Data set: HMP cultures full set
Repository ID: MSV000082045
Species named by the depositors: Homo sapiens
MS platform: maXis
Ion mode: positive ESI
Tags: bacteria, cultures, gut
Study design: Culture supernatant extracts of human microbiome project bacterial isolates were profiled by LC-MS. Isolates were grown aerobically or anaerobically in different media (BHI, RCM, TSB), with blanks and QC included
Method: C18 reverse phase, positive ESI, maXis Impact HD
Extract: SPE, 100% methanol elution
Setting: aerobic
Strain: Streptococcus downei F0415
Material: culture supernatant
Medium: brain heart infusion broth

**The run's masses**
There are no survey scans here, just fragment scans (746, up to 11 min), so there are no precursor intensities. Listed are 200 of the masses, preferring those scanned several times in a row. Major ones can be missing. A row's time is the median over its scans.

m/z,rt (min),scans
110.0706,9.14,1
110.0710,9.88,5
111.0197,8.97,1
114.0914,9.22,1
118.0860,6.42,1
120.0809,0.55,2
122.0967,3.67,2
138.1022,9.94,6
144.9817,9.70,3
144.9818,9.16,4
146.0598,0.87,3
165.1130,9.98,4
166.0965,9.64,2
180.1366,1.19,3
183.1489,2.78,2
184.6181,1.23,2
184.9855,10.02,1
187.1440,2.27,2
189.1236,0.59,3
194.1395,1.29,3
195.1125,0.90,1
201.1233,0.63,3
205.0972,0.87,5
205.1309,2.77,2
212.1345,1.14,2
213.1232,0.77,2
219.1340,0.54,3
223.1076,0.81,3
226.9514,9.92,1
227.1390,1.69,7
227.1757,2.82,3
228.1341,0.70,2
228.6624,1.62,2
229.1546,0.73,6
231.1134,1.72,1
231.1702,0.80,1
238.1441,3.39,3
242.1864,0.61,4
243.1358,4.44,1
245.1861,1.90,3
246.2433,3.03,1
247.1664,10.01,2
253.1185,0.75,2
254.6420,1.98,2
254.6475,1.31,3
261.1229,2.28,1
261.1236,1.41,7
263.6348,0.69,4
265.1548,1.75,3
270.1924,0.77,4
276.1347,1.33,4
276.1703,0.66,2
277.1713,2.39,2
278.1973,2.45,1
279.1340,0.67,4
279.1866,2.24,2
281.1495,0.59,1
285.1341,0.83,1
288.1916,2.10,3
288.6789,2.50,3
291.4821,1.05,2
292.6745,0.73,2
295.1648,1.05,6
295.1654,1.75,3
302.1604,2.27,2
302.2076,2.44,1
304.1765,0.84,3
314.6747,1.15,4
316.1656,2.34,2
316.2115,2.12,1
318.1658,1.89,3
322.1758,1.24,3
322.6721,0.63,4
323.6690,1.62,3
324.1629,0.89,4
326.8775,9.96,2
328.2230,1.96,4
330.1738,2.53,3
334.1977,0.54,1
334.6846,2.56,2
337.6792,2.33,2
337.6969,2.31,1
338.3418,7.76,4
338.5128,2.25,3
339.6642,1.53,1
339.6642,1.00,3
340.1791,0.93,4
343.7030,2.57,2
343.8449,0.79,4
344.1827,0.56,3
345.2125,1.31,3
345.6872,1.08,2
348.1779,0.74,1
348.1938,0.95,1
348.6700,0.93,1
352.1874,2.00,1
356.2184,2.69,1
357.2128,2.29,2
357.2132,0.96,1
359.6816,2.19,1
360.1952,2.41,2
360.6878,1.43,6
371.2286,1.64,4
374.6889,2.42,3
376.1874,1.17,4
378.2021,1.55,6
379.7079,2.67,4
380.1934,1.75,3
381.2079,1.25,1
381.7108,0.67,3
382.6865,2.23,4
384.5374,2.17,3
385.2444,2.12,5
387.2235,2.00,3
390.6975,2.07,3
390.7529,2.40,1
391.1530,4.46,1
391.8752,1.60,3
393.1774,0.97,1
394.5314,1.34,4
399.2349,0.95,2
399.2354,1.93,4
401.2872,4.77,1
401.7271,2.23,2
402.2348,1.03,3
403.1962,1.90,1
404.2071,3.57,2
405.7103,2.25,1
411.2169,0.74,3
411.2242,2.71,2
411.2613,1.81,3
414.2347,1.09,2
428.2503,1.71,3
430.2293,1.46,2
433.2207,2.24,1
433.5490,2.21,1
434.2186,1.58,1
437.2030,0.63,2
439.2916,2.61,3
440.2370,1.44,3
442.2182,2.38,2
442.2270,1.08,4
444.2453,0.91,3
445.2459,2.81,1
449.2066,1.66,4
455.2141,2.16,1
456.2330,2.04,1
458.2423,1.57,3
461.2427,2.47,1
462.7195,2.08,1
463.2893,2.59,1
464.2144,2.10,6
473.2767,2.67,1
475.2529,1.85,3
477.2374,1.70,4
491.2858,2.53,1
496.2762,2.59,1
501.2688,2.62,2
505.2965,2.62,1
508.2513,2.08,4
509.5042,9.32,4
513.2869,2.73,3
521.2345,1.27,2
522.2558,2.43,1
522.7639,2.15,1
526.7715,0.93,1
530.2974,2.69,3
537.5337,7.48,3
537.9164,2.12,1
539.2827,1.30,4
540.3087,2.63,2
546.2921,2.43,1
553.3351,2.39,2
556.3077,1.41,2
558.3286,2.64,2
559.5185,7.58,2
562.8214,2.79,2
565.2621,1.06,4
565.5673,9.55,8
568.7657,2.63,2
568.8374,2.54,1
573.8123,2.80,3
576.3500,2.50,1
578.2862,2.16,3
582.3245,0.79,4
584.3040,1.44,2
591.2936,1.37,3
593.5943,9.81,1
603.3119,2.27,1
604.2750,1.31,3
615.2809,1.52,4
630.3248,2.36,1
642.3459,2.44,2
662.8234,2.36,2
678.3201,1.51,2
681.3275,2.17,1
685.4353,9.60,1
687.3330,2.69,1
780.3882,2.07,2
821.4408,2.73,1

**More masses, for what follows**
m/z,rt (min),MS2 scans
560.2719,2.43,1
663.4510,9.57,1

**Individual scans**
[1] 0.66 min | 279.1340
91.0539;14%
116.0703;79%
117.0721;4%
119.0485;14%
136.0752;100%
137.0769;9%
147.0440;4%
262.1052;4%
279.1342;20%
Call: Neutral formula C14H18N2O4 ([M+H]+); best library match tyrosyl-proline, SMILES NC(Cc1ccc(O)cc1)C(=O)N1CCCC1C(=O)O. A positional isomer or stereoisomer could give the same spectrum. Belongs to Carboxylic acids and derivatives.
Fragment ions:
- 279.1342: C14H19N2O4+ (precursor)
- 262.1052: C14H16NO4+ (loss of NH3)
- 147.0440: C9H7O2+ (loss of C5H12N2O2)
- 136.0752: C8H10NO+ tyrosine immonium
- 119.0485: C8H7O+ (loss of C6H12N2O3)
- 116.0703: C5H10NO2+ (loss of C9H9NO2)
- 91.0539: C7H7+ benzyl/tropylium

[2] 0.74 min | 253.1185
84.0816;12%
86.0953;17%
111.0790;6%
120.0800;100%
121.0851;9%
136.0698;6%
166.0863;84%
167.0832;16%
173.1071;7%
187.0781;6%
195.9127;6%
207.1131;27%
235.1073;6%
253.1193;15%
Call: [M+H]+ of C12H16N2O4; a weak lead is Ser-phe, NC(CO)C(=O)NC(Cc1ccccc1)C(=O)O or something close to it. Confidence 0.62. Likely class: Carboxylic acids and derivatives.
Fragment ions:
- 253.1193: C12H17N2O4+ (precursor)
- 235.1073: C12H15N2O3+ (loss of H2O)
- 207.1131: C11H15N2O2+ (loss of CH2O2)
- 173.1071: C11H13N2+ (loss of CH4O4)
- 166.0863: C9H12NO2+ (loss of C3H5NO2)
- 120.0800: C8H10N+ (loss of C4H7NO4)
- 111.0790: C7H11O+ (loss of C5H6N2O3)
- 86.0953: C5H12N+ (loss of C7H5NO4)
- 84.0816: C5H10N+ (loss of C7H7NO4)

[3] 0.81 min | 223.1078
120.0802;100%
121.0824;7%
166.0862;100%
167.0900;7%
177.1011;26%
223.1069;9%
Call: C11H14N2O3, seen as [M+H]+. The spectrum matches Glycyl-L-phenylalanine, O=C(CN)NC(Cc1ccccc1)C(=O)O (MSI level 2). Class: Carboxylic acids and derivatives.
Fragment ions:
- 223.1069: C11H15N2O3+ (precursor)
- 177.1011: C10H13N2O+ (loss of CH2O2)
- 166.0862: C9H12NO2+ (loss of C2H3NO)
- 120.0802: C8H10N+ phenylalanine immonium

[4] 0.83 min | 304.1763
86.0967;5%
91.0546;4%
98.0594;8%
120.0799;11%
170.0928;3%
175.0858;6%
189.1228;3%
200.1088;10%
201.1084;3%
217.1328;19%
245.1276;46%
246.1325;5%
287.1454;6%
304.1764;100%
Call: [M+H]+ of C15H21N5O2; probably N=C(N)NCCCC1NC(=O)C(Cc2ccccc2)NC1=O or a near isomer. Confidence 0.73. Likely class: Carboxylic acids and derivatives.
Fragment ions:
- 304.1764: C15H22N5O2+ (precursor)
- 245.1276: C14H17N2O2+ (loss of CH5N3)
- 217.1328: C13H17N2O+ (loss of C2H5N3O)
- 175.0858: C10H11N2O+ (loss of C5H11N3O)
- 170.0928: C7H12N3O2+ (loss of C8H10N2)
- 120.0799: C8H10N+ (loss of C7H12N4O2)
- 98.0594: C5H8NO+
- 91.0546: C7H7+
- 86.0967: C5H12N+

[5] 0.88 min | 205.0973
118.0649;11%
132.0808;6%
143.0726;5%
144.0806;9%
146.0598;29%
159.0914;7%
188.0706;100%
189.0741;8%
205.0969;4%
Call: C11H12N2O2, seen as [M+H]+. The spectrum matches Tryptophan, c1cccc2c(CC(N)C(=O)O)c[nH]c12 (MSI level 2). The spectrum does not separate it from O=C(O)CNCc1c[nH]c2ccccc12. Class: Organoheterocyclic compounds / Indoles and derivatives.
Fragment ions:
- 205.0969: C11H13N2O2+ (precursor)
- 188.0706: C11H10NO2+ (loss of NH3)
- 159.0914: C10H11N2+ (loss of CH2O2)
- 146.0598: C9H8NO+ (loss of C2H5NO)
- 144.0806: C10H10N+ (loss of CH3NO2)
- 132.0808: C9H10N+ (loss of C2H3NO2)
- 118.0649: C8H8N+ (loss of C3H5NO2)

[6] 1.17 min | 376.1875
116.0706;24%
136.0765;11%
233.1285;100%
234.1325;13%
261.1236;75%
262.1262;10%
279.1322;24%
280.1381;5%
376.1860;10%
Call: [M+H]+ of C19H25N3O5; probably Pro-Tyr-Pro, O=C(NC(Cc1ccc(O)cc1)C(=O)N1CCCC1C(=O)O)C1CCCN1 or a near isomer. Confidence 0.73.
Fragment ions:
- 376.1860: C19H26N3O5+ (precursor)
- 279.1322: C14H19N2O4+ (loss of C5H7NO)
- 261.1236: C14H17N2O3+ (loss of C5H9NO2)
- 233.1285: C13H17N2O2+ (loss of C6H9NO3)
- 116.0706: C5H10NO2+

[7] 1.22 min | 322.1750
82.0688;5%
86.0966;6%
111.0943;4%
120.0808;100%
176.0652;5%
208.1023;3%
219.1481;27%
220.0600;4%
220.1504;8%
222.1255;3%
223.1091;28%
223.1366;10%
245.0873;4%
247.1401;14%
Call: [M+H]+ of C16H23N3O4; probably Val-Phe-Gly, CC(C)C(N)C(=O)NC(Cc1ccccc1)C(=O)NCC(=O)O or a near isomer. Confidence 0.75. Likely class: Polypeptides.
Fragment ions:
- 223.1091: C14H13N3+•
- 219.1481: C13H19N2O+ (loss of C3H5NO3)
- 176.0652: C5H10N3O4+ (loss of C11H14)
- 120.0808: C8H10N+
- 86.0966: C5H12N+

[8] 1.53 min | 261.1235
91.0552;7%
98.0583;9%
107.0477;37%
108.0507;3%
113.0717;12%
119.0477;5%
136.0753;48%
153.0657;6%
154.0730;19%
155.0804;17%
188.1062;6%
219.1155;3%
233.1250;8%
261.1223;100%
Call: Formula C14H16N2O3, ion [M+H]+. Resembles cyclo(tyrosyl-prolyl) (O=C1C(Cc2ccc(O)cc2)N=C(O)C2CCCN12) but not peak for peak; possibly an isomer. Compound class: Organic acids and derivatives > Carboxylic acids and derivatives.
Fragment ions:
- 261.1223: C14H17N2O3+ (precursor)
- 188.1062: C12H14NO+ (loss of C2H3NO2)
- 155.0804: C7H11N2O2+ (loss of C7H6O)
- 154.0730: C7H10N2O2+•
- 153.0657: C7H9N2O2+ (loss of C7H8O)
- 136.0753: C8H10NO+ (loss of C6H7NO2)
- 119.0477: C8H7O+ (loss of C6H10N2O2)
- 113.0717: C5H9N2O+ (loss of C9H8O2)
- 107.0477: C7H7O+ (loss of C7H10N2O2)

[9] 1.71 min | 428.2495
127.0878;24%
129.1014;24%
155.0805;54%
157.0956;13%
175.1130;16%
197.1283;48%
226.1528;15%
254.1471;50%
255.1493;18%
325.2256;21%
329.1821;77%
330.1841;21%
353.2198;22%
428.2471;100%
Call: [M+H]+ of C19H33N5O6; probably CC(C)C(N)C(=O)N1CCCC1C(=O)NCC(=O)NC(C(=O)NCC(=O)O)C(C)C or a near isomer. Confidence 0.73. Likely class: Polypeptides.
Fragment ions:
- 428.2471: C19H34N5O6+ (precursor)
- 254.1471: C12H20N3O3+ (loss of C7H14N2O3)
- 226.1528: C11H20N3O2+
- 197.1283: C10H17N2O2+
- 157.0956: C7H13N2O2+
- 155.0805: C7H11N2O2+
- 129.1014: C6H13N2O+

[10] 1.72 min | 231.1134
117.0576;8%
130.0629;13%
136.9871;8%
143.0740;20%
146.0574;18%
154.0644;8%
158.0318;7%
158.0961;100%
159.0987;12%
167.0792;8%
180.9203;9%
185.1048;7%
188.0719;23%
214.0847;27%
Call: [M+H]+ of C13H14N2O2, probably Tetrahydroharman-3-carboxylic acid, CC1NC(C(=O)O)Cc2c1[nH]c1ccccc21. Confidence 0.79. Likely class: Harmala alkaloids. This scan alone may not settle the call.
Fragment ions:
- 214.0847: C13H12NO2+ (loss of NH3)
- 158.0961: C11H12N+ (loss of C2H3NO2)
- 154.0644: C11H8N+ (loss of C2H7NO2)
Candidates for C13H14N2O2 [M+H]+, with the chance of each:
- Tetrahydroharman-3-carboxylic acid, CC1NC(C(=O)O)Cc2c1[nH]c1ccccc21 0.79
- none of these 0.21

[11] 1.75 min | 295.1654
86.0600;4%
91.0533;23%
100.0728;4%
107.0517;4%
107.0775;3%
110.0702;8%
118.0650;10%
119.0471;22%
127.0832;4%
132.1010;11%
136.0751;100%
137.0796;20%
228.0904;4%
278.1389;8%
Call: C15H22N2O4, [M+H]+: H-Tyr-Leu-OH or an isomer (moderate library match). CC(C)CC(NC(=O)C(N)Cc1ccc(O)cc1)C(=O)O The isomer H-Tyr-Ile-OH (CCC(C)C(NC(=O)C(N)Cc1ccc(O)cc1)C(=O)O) fits about as well. Belongs to Organic acids and derivatives / Carboxylic acids and derivatives.
Fragment ions:
- 278.1389: C15H20NO4+ (loss of NH3)
- 136.0751: C8H10NO+ (loss of C7H13NO3)
- 132.1010: C6H14NO2+ (loss of C9H9NO2)
- 91.0533: C7H7+

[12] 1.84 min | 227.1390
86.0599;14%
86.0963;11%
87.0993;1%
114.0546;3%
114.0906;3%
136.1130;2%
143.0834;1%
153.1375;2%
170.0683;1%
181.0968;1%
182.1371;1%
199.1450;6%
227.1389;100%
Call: Level 2: cyclo(L-Leu-L-4-Hyp) | C11H18N2O3 | [M+H]+ | CC(C)CC1NC(=O)C2CC(O)CN2C1=O Isomers are not excluded. Compound class: Organic acids and derivatives / Carboxylic acids and derivatives.
Fragment ions:
- 227.1389: C11H19N2O3+ (precursor)
- 153.1375: C9H17N2+ (loss of C2H2O3)
- 114.0906: C6H12NO+ (loss of C5H7NO2)
- 114.0546: C5H8NO2+ (loss of C6H11NO)
- 86.0963: C5H12N+ (loss of C6H7NO3)
- 86.0599: C4H8NO+ (loss of C7H11NO2)

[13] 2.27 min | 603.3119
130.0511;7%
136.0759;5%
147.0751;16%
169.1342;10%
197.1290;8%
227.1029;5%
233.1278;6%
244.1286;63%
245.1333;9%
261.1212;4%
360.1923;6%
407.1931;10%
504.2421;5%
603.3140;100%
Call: [M+H]+ of C29H42N6O8; probably CC(C)C(N)C(=O)N1CCCC1C(=O)NC(Cc1ccc(O)cc1)C(=O)N1CCCC1C(=O)NC(CCC(N)=O)C(=O)O or a near isomer. Confidence 0.75. Likely class: Polypeptides.
Fragment ions:
- 603.3140: C29H43N6O8+ (precursor)
- 504.2421: C24H34N5O7+ (loss of C5H9NO)
- 261.1212: C14H17N2O3+
- 244.1286: C10H18N3O4+
- 233.1278: C13H17N2O2+
- 197.1290: C10H17N2O2+
- 147.0751: C5H11N2O3+
- 136.0759: C8H10NO+
- 130.0511: C8H6N2+•

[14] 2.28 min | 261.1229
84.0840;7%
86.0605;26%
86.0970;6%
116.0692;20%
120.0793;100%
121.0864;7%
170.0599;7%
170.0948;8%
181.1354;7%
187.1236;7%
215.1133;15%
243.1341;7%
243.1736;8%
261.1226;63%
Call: [M+H]+ of C14H16N2O3; best candidate, uncertain: cyclo(Phe-4-Hyp), O=C1C(Cc2ccccc2)N=C(O)C2CC(O)CN12. Confidence 0.53. Likely class: Carboxylic acids and derivatives.
Fragment ions:
- 261.1226: C14H17N2O3+ (precursor)
- 187.1236: C12H15N2+ (loss of C2H2O3)
- 170.0948: C12H12N+ (loss of C2H5NO3)
- 170.0599: C11H8NO+ (loss of C3H9NO2)
- 120.0793: C8H10N+ (loss of C6H7NO3)
- 116.0692: C5H10NO2+ (loss of C9H7NO)
- 86.0970: C5H12N+ (loss of C9H5NO3)
- 86.0605: C4H8NO+ (loss of C10H9NO2)
Candidates for C14H16N2O3 [M+H]+, with the chance of each:
- cyclo(Phe-4-Hyp), O=C1C(Cc2ccccc2)N=C(O)C2CC(O)CN12 0.53
- cyclo(-L-Phe-D-6-Hyp), O=C1C(Cc2ccccc2)N=C(O)C2(O)CCCN12 0.10
- O=C1NC(Cc2ccccc2)C(=O)N2CCC(O)C12 0.06
- 3S-hydroxylcyclo(S-Pro-S-Phe), O=C1NC(Cc2ccccc2)C(=O)N2C(O)CCC12 0.04
- none of these 0.27

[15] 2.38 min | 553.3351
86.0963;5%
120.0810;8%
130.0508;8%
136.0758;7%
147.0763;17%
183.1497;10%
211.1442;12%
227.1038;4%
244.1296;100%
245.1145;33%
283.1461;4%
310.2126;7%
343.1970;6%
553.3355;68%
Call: [M+H]+ of C26H44N6O7; a weak lead is CC(C)CC(N)C(=O)N1CCCC1C(=O)NC(C(=O)N1CCCC1C(=O)NC(CCC(N)=O)C(=O)O)C(C)C or something close to it. Confidence 0.58.
Fragment ions:
- 553.3355: C26H45N6O7+ (precursor)
- 343.1970: C15H27N4O5+
- 310.2126: C16H28N3O3+
- 227.1038: C11H11N6+
- 211.1442: C11H19N2O2+
- 183.1497: C10H19N2O+
- 147.0763: C5H11N2O3+
- 136.0758: C8H10NO+
- 120.0810: C8H10N+
- 86.0963: C5H12N+

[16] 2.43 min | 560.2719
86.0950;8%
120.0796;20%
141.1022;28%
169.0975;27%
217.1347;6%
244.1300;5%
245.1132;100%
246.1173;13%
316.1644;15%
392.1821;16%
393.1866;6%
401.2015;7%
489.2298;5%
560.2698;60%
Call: [M+H]+ of C27H37N5O8; probably CC(N)C(=O)N1CCCC1C(=O)NC(Cc1ccccc1)C(=O)N1CCCC1C(=O)NC(CCC(=O)O)C(=O)O or a near isomer. Confidence 0.75. Likely class: Polypeptides.
Fragment ions:
- 560.2698: C27H38N5O8+ (precursor)
- 489.2298: C24H33N4O7+ (loss of C3H5NO)
- 401.2015: C17H29N4O7+ (loss of C10H9NO)
- 316.1644: C17H22N3O3+
- 245.1132: C10H17N2O5+
- 169.0975: C8H13N2O2+
- 141.1022: C7H13N2O+
- 120.0796: C8H10N+
- 86.0950: C5H12N+

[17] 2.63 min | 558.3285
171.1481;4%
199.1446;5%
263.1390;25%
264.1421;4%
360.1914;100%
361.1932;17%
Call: [M+H]+ of C29H43N5O6; probably CC(C)C(N)C(=O)NC(C(=O)N1CCCC1C(=O)N1CCCC1C(=O)NC(Cc1ccccc1)C(=O)O)C(C)C or a near isomer. Confidence 0.78. Likely class: Polypeptides.
Fragment ions:
- 360.1914: C19H26N3O4+ (loss of C10H18N2O2)
- 263.1390: C14H19N2O3+
- 199.1446: C10H19N2O2+

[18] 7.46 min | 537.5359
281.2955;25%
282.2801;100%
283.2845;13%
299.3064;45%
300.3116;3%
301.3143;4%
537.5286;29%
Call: [M+H]+ of C34H68N2O2; a weak lead is N-[2-(hexadecanoylamino)ethyl]hexadecanamide, CCCCCCCCCCCCCCCC(=O)NCCNC(=O)CCCCCCCCCCCCCCC or something close to it. Confidence 0.67. Likely class: Fatty Acyls.
Fragment ions:
- 537.5286: C34H69N2O2+ (precursor)
- 299.3064: C18H39N2O+
- 282.2801: C18H36NO+
- 281.2955: C18H37N2+

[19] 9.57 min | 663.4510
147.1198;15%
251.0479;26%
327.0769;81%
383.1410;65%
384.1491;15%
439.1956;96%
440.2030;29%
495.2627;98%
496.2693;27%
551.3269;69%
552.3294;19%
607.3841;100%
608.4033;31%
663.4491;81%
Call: [M+H]+ of C42H63O4P, probably Tris(2,4-di-tert-butylphenyl)phosphate, CC(C)(C)c1ccc(OP(=O)(Oc2ccc(C(C)(C)C)cc2C(C)(C)C)Oc2ccc(C(C)(C)C)cc2C(C)(C)C)c(C(C)(C)C)c1. Confidence 0.77. Likely class: Organic phosphoric acids and derivatives.
Fragment ions:
- 663.4491: C42H64O4P+ (precursor)
- 607.3841: C38H56O4P+ (loss of C4H8)
- 551.3269: C34H48O4P+ (loss of C8H16)
- 496.2693: C30H41O4P+•
- 495.2627: C30H40O4P+ (loss of C12H24)
- 384.1491: C22H25O4P+•
- 383.1410: C22H24O4P+
Candidates for C42H63O4P [M+H]+, with the chance of each:
- Tris(2,4-di-tert-butylphenyl)phosphate, CC(C)(C)c1ccc(OP(=O)(Oc2ccc(C(C)(C)C)cc2C(C)(C)C)Oc2ccc(C(C)(C)C)cc2C(C)(C)C)c(C(C)(C)C)c1 0.77
- none of these 0.23

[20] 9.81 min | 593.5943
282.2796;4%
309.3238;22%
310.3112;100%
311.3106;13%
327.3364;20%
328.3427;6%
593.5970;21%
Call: [M+H]+ of C38H76N2O2; probably CCCCCCCCCCCCCCCCCC(=O)NCCNC(=O)CCCCCCCCCCCCCCCCC or a near isomer. Confidence 0.74. Likely class: Fatty Acyls.
Fragment ions:
- 593.5970: C38H77N2O2+ (precursor)
- 327.3364: C20H43N2O+
- 310.3112: C20H40NO+
- 309.3238: C20H41N2+

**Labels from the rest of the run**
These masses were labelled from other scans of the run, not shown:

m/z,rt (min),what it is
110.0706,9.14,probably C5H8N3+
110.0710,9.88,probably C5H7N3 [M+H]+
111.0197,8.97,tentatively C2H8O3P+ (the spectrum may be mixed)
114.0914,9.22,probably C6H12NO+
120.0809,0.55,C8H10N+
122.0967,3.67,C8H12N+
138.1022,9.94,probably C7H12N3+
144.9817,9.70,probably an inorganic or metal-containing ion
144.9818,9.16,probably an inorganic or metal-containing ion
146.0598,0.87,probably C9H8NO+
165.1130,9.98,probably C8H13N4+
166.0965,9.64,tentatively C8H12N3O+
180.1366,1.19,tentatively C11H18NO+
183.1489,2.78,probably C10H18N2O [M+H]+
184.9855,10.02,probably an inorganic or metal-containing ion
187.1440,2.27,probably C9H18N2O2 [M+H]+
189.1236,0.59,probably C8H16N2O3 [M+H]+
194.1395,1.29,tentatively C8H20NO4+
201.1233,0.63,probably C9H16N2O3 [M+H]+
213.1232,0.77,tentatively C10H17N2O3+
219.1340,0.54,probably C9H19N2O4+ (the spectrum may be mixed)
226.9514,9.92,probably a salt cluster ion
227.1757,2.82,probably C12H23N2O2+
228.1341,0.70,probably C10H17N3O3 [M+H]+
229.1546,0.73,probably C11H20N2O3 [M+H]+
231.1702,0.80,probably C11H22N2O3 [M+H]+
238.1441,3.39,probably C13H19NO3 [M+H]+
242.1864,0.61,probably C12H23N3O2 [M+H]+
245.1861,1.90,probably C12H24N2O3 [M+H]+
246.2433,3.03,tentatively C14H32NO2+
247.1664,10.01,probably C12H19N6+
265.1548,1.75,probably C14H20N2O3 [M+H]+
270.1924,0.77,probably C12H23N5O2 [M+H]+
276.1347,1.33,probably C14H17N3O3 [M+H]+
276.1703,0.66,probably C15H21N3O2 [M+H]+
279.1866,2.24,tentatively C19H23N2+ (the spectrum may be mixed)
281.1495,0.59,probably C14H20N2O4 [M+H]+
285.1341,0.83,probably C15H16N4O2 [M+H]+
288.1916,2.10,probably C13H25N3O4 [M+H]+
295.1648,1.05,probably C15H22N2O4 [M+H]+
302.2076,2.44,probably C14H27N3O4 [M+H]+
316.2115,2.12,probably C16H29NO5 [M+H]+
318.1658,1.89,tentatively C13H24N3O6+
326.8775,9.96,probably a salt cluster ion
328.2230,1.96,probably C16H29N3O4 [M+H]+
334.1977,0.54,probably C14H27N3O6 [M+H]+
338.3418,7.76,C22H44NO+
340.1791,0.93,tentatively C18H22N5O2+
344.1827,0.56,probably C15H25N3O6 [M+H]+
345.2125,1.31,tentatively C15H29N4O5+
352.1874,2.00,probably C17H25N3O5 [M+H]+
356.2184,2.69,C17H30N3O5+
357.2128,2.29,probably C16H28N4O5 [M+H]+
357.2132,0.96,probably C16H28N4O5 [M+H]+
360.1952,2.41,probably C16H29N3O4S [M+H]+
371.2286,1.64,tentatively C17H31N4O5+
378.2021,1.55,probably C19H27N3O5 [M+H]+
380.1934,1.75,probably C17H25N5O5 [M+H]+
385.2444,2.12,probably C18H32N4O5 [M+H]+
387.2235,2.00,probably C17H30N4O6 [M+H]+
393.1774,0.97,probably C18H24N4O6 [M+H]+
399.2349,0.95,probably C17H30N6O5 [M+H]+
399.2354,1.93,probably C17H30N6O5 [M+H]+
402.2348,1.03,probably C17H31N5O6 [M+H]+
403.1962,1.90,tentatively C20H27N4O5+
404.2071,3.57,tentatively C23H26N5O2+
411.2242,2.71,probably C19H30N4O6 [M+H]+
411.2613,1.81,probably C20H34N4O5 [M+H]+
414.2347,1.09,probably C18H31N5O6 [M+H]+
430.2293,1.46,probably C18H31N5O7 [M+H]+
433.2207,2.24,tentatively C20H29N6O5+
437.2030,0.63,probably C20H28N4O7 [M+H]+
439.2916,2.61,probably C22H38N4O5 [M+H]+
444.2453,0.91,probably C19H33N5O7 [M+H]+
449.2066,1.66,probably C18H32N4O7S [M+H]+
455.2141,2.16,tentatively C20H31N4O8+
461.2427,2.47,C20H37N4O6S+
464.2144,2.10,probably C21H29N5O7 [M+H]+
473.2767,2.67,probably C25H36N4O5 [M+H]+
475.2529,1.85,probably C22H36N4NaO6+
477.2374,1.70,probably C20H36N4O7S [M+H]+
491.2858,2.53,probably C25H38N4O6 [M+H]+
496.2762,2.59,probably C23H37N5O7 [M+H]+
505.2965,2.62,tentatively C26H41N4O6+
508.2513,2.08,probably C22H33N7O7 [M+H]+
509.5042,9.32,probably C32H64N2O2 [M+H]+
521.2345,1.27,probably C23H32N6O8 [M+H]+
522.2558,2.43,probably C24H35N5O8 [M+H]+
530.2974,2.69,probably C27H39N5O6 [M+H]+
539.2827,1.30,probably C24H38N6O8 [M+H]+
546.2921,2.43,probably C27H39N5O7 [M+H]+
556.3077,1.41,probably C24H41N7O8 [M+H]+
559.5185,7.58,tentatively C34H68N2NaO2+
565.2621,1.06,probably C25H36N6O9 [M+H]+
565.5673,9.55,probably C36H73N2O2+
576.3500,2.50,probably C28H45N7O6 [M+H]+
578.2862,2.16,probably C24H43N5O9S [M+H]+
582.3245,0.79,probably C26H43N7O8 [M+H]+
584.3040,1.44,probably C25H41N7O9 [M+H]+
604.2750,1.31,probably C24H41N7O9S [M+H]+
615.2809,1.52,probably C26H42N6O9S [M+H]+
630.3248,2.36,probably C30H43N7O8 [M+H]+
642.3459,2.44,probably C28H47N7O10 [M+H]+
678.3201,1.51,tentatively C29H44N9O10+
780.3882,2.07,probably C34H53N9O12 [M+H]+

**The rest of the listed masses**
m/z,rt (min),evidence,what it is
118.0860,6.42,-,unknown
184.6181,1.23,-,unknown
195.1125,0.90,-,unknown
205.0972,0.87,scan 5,"putatively Tryptophan or an isomer, C11H12N2O2 [M+H]+"
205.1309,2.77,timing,probably [M+Na]+ of the molecule that gives 183.1489 (C10H18N2O)
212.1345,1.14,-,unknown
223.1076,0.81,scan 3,"putatively Glycyl-L-phenylalanine, C11H14N2O3 [M+H]+"
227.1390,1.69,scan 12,"putatively cyclo(L-Leu-L-4-Hyp) or an isomer, C11H18N2O3 [M+H]+"
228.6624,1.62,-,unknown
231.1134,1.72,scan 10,"likely Tetrahydroharman-3-carboxylic acid, C13H14N2O2 [M+H]+"
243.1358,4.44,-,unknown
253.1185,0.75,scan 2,"tentatively Ser-phe or an isomer, C12H16N2O4 [M+H]+"
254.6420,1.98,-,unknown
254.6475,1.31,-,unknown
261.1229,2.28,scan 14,"tentatively cyclo(Phe-4-Hyp), C14H16N2O3 [M+H]+"
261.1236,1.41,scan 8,"tentatively cyclo(tyrosyl-prolyl) or an isomer, C14H16N2O3 [M+H]+"
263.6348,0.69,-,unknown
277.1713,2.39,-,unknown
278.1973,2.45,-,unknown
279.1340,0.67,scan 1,"putatively tyrosyl-proline, C14H18N2O4 [M+H]+"
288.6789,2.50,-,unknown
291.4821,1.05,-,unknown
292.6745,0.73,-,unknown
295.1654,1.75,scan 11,"tentatively H-Tyr-Leu-OH or an isomer, C15H22N2O4 [M+H]+"
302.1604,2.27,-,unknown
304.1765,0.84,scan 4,"likely N=C(N)NCCCC1NC(=O)C(Cc2ccccc2)NC1=O or an isomer, C15H21N5O2 [M+H]+"
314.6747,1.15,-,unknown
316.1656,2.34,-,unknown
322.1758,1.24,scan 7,"likely Val-Phe-Gly or an isomer, C16H23N3O4 [M+H]+"
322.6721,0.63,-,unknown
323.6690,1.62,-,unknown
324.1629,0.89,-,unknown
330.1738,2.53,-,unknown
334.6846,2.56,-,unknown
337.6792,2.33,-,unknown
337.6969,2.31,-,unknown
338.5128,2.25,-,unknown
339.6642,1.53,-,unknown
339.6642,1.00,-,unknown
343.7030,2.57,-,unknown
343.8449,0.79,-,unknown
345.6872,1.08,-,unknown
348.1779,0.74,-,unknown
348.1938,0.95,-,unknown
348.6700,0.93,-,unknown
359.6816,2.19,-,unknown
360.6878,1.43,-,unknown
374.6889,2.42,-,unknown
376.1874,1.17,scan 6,"likely Pro-Tyr-Pro or an isomer, C19H25N3O5 [M+H]+"
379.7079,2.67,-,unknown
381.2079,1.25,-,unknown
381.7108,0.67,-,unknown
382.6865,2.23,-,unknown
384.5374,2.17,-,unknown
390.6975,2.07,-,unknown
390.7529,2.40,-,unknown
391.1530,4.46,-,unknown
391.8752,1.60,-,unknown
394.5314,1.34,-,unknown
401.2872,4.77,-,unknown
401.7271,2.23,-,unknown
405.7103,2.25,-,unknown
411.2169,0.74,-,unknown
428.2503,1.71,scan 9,"likely CC(C)C(N)C(=O)N1CCCC1C(=O)NCC(=O)NC(C(=O)NCC(=O)O)C(C)C or an isomer, C19H33N5O6 [M+H]+"
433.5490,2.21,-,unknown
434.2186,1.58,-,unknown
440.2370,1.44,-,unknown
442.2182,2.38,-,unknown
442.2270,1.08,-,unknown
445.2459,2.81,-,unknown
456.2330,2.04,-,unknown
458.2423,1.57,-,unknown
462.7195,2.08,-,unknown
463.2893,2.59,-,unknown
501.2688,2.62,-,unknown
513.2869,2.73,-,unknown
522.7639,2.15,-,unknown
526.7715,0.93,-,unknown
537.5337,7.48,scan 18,"tentatively N-[2-(hexadecanoylamino)ethyl]hexadecanamide or an isomer, C34H68N2O2 [M+H]+, usually a lab contaminant"
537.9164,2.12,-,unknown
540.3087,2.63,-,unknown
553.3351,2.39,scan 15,"tentatively CC(C)CC(N)C(=O)N1CCCC1C(=O)NC(C(=O)N1CCCC1C(=O)NC(CCC(N)=O)C(=O)O)C(C)C or an isomer, C26H44N6O7 [M+H]+"
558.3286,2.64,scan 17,"likely CC(C)C(N)C(=O)NC(C(=O)N1CCCC1C(=O)N1CCCC1C(=O)NC(Cc1ccccc1)C(=O)O)C(C)C or an isomer, C29H43N5O6 [M+H]+"
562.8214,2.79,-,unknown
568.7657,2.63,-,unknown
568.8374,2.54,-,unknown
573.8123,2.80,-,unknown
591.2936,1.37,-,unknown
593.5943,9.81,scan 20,"likely CCCCCCCCCCCCCCCCCC(=O)NCCNC(=O)CCCCCCCCCCCCCCCCC or an isomer, C38H76N2O2 [M+H]+, usually a lab contaminant"
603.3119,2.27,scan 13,"likely CC(C)C(N)C(=O)N1CCCC1C(=O)NC(Cc1ccc(O)cc1)C(=O)N1CCCC1C(=O)NC(CCC(N)=O)C(=O)O or an isomer, C29H42N6O8 [M+H]+"
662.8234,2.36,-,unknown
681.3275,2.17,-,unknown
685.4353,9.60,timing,"probably [M+Na]+ of the molecule that gives 663.4510 (likely Tris(2,4-di-tert-butylphenyl)phosphate), usually a lab contaminant"
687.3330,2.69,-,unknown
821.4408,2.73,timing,probably [2M+H]+ of the molecule that gives 411.2242 (C19H30N4O6)
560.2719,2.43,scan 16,"likely CC(N)C(=O)N1CCCC1C(=O)NC(Cc1ccccc1)C(=O)N1CCCC1C(=O)NC(CCC(=O)O)C(=O)O or an isomer, C27H37N5O8 [M+H]+"
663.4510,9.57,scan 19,"likely Tris(2,4-di-tert-butylphenyl)phosphate, C42H63O4P [M+H]+, usually a lab contaminant"

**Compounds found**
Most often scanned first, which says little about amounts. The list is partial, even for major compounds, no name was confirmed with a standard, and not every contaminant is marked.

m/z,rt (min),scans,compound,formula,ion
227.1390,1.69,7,putatively cyclo(L-Leu-L-4-Hyp) or an isomer,C11H18N2O3,[M+H]+
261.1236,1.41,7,tentatively cyclo(tyrosyl-prolyl) or an isomer,C14H16N2O3,[M+H]+
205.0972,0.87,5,putatively Tryptophan or an isomer,C11H12N2O2,[M+H]+
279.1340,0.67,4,putatively tyrosyl-proline,C14H18N2O4,[M+H]+
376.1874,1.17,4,likely Pro-Tyr-Pro or an isomer,C19H25N3O5,[M+H]+
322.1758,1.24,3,likely Val-Phe-Gly or an isomer,C16H23N3O4,[M+H]+
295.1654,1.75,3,tentatively H-Tyr-Leu-OH or an isomer,C15H22N2O4,[M+H]+
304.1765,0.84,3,likely N=C(N)NCCCC1NC(=O)C(Cc2ccccc2)NC1=O or an isomer,C15H21N5O2,[M+H]+
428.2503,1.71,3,likely CC(C)C(N)C(=O)N1CCCC1C(=O)NCC(=O)NC(C(=O)NCC(=O)O)C(C)C or an isomer,C19H33N5O6,[M+H]+
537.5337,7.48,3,"tentatively N-[2-(hexadecanoylamino)ethyl]hexadecanamide or an isomer, usually a lab contaminant",C34H68N2O2,[M+H]+
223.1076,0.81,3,putatively Glycyl-L-phenylalanine,C11H14N2O3,[M+H]+
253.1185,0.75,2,tentatively Ser-phe or an isomer,C12H16N2O4,[M+H]+
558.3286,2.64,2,likely CC(C)C(N)C(=O)NC(C(=O)N1CCCC1C(=O)N1CCCC1C(=O)NC(Cc1ccccc1)C(=O)O)C(C)C or an isomer,C29H43N5O6,[M+H]+
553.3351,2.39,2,tentatively CC(C)CC(N)C(=O)N1CCCC1C(=O)NC(C(=O)N1CCCC1C(=O)NC(CCC(N)=O)C(=O)O)C(C)C or an isomer,C26H44N6O7,[M+H]+
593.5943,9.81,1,"likely CCCCCCCCCCCCCCCCCC(=O)NCCNC(=O)CCCCCCCCCCCCCCCCC or an isomer, usually a lab contaminant",C38H76N2O2,[M+H]+
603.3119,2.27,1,likely CC(C)C(N)C(=O)N1CCCC1C(=O)NC(Cc1ccc(O)cc1)C(=O)N1CCCC1C(=O)NC(CCC(N)=O)C(=O)O or an isomer,C29H42N6O8,[M+H]+
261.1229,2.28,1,tentatively cyclo(Phe-4-Hyp),C14H16N2O3,[M+H]+
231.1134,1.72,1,likely Tetrahydroharman-3-carboxylic acid,C13H14N2O2,[M+H]+
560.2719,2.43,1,likely CC(N)C(=O)N1CCCC1C(=O)NC(Cc1ccccc1)C(=O)N1CCCC1C(=O)NC(CCC(=O)O)C(=O)O or an isomer,C27H37N5O8,[M+H]+
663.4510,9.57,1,"likely Tris(2,4-di-tert-butylphenyl)phosphate, usually a lab contaminant",C42H63O4P,[M+H]+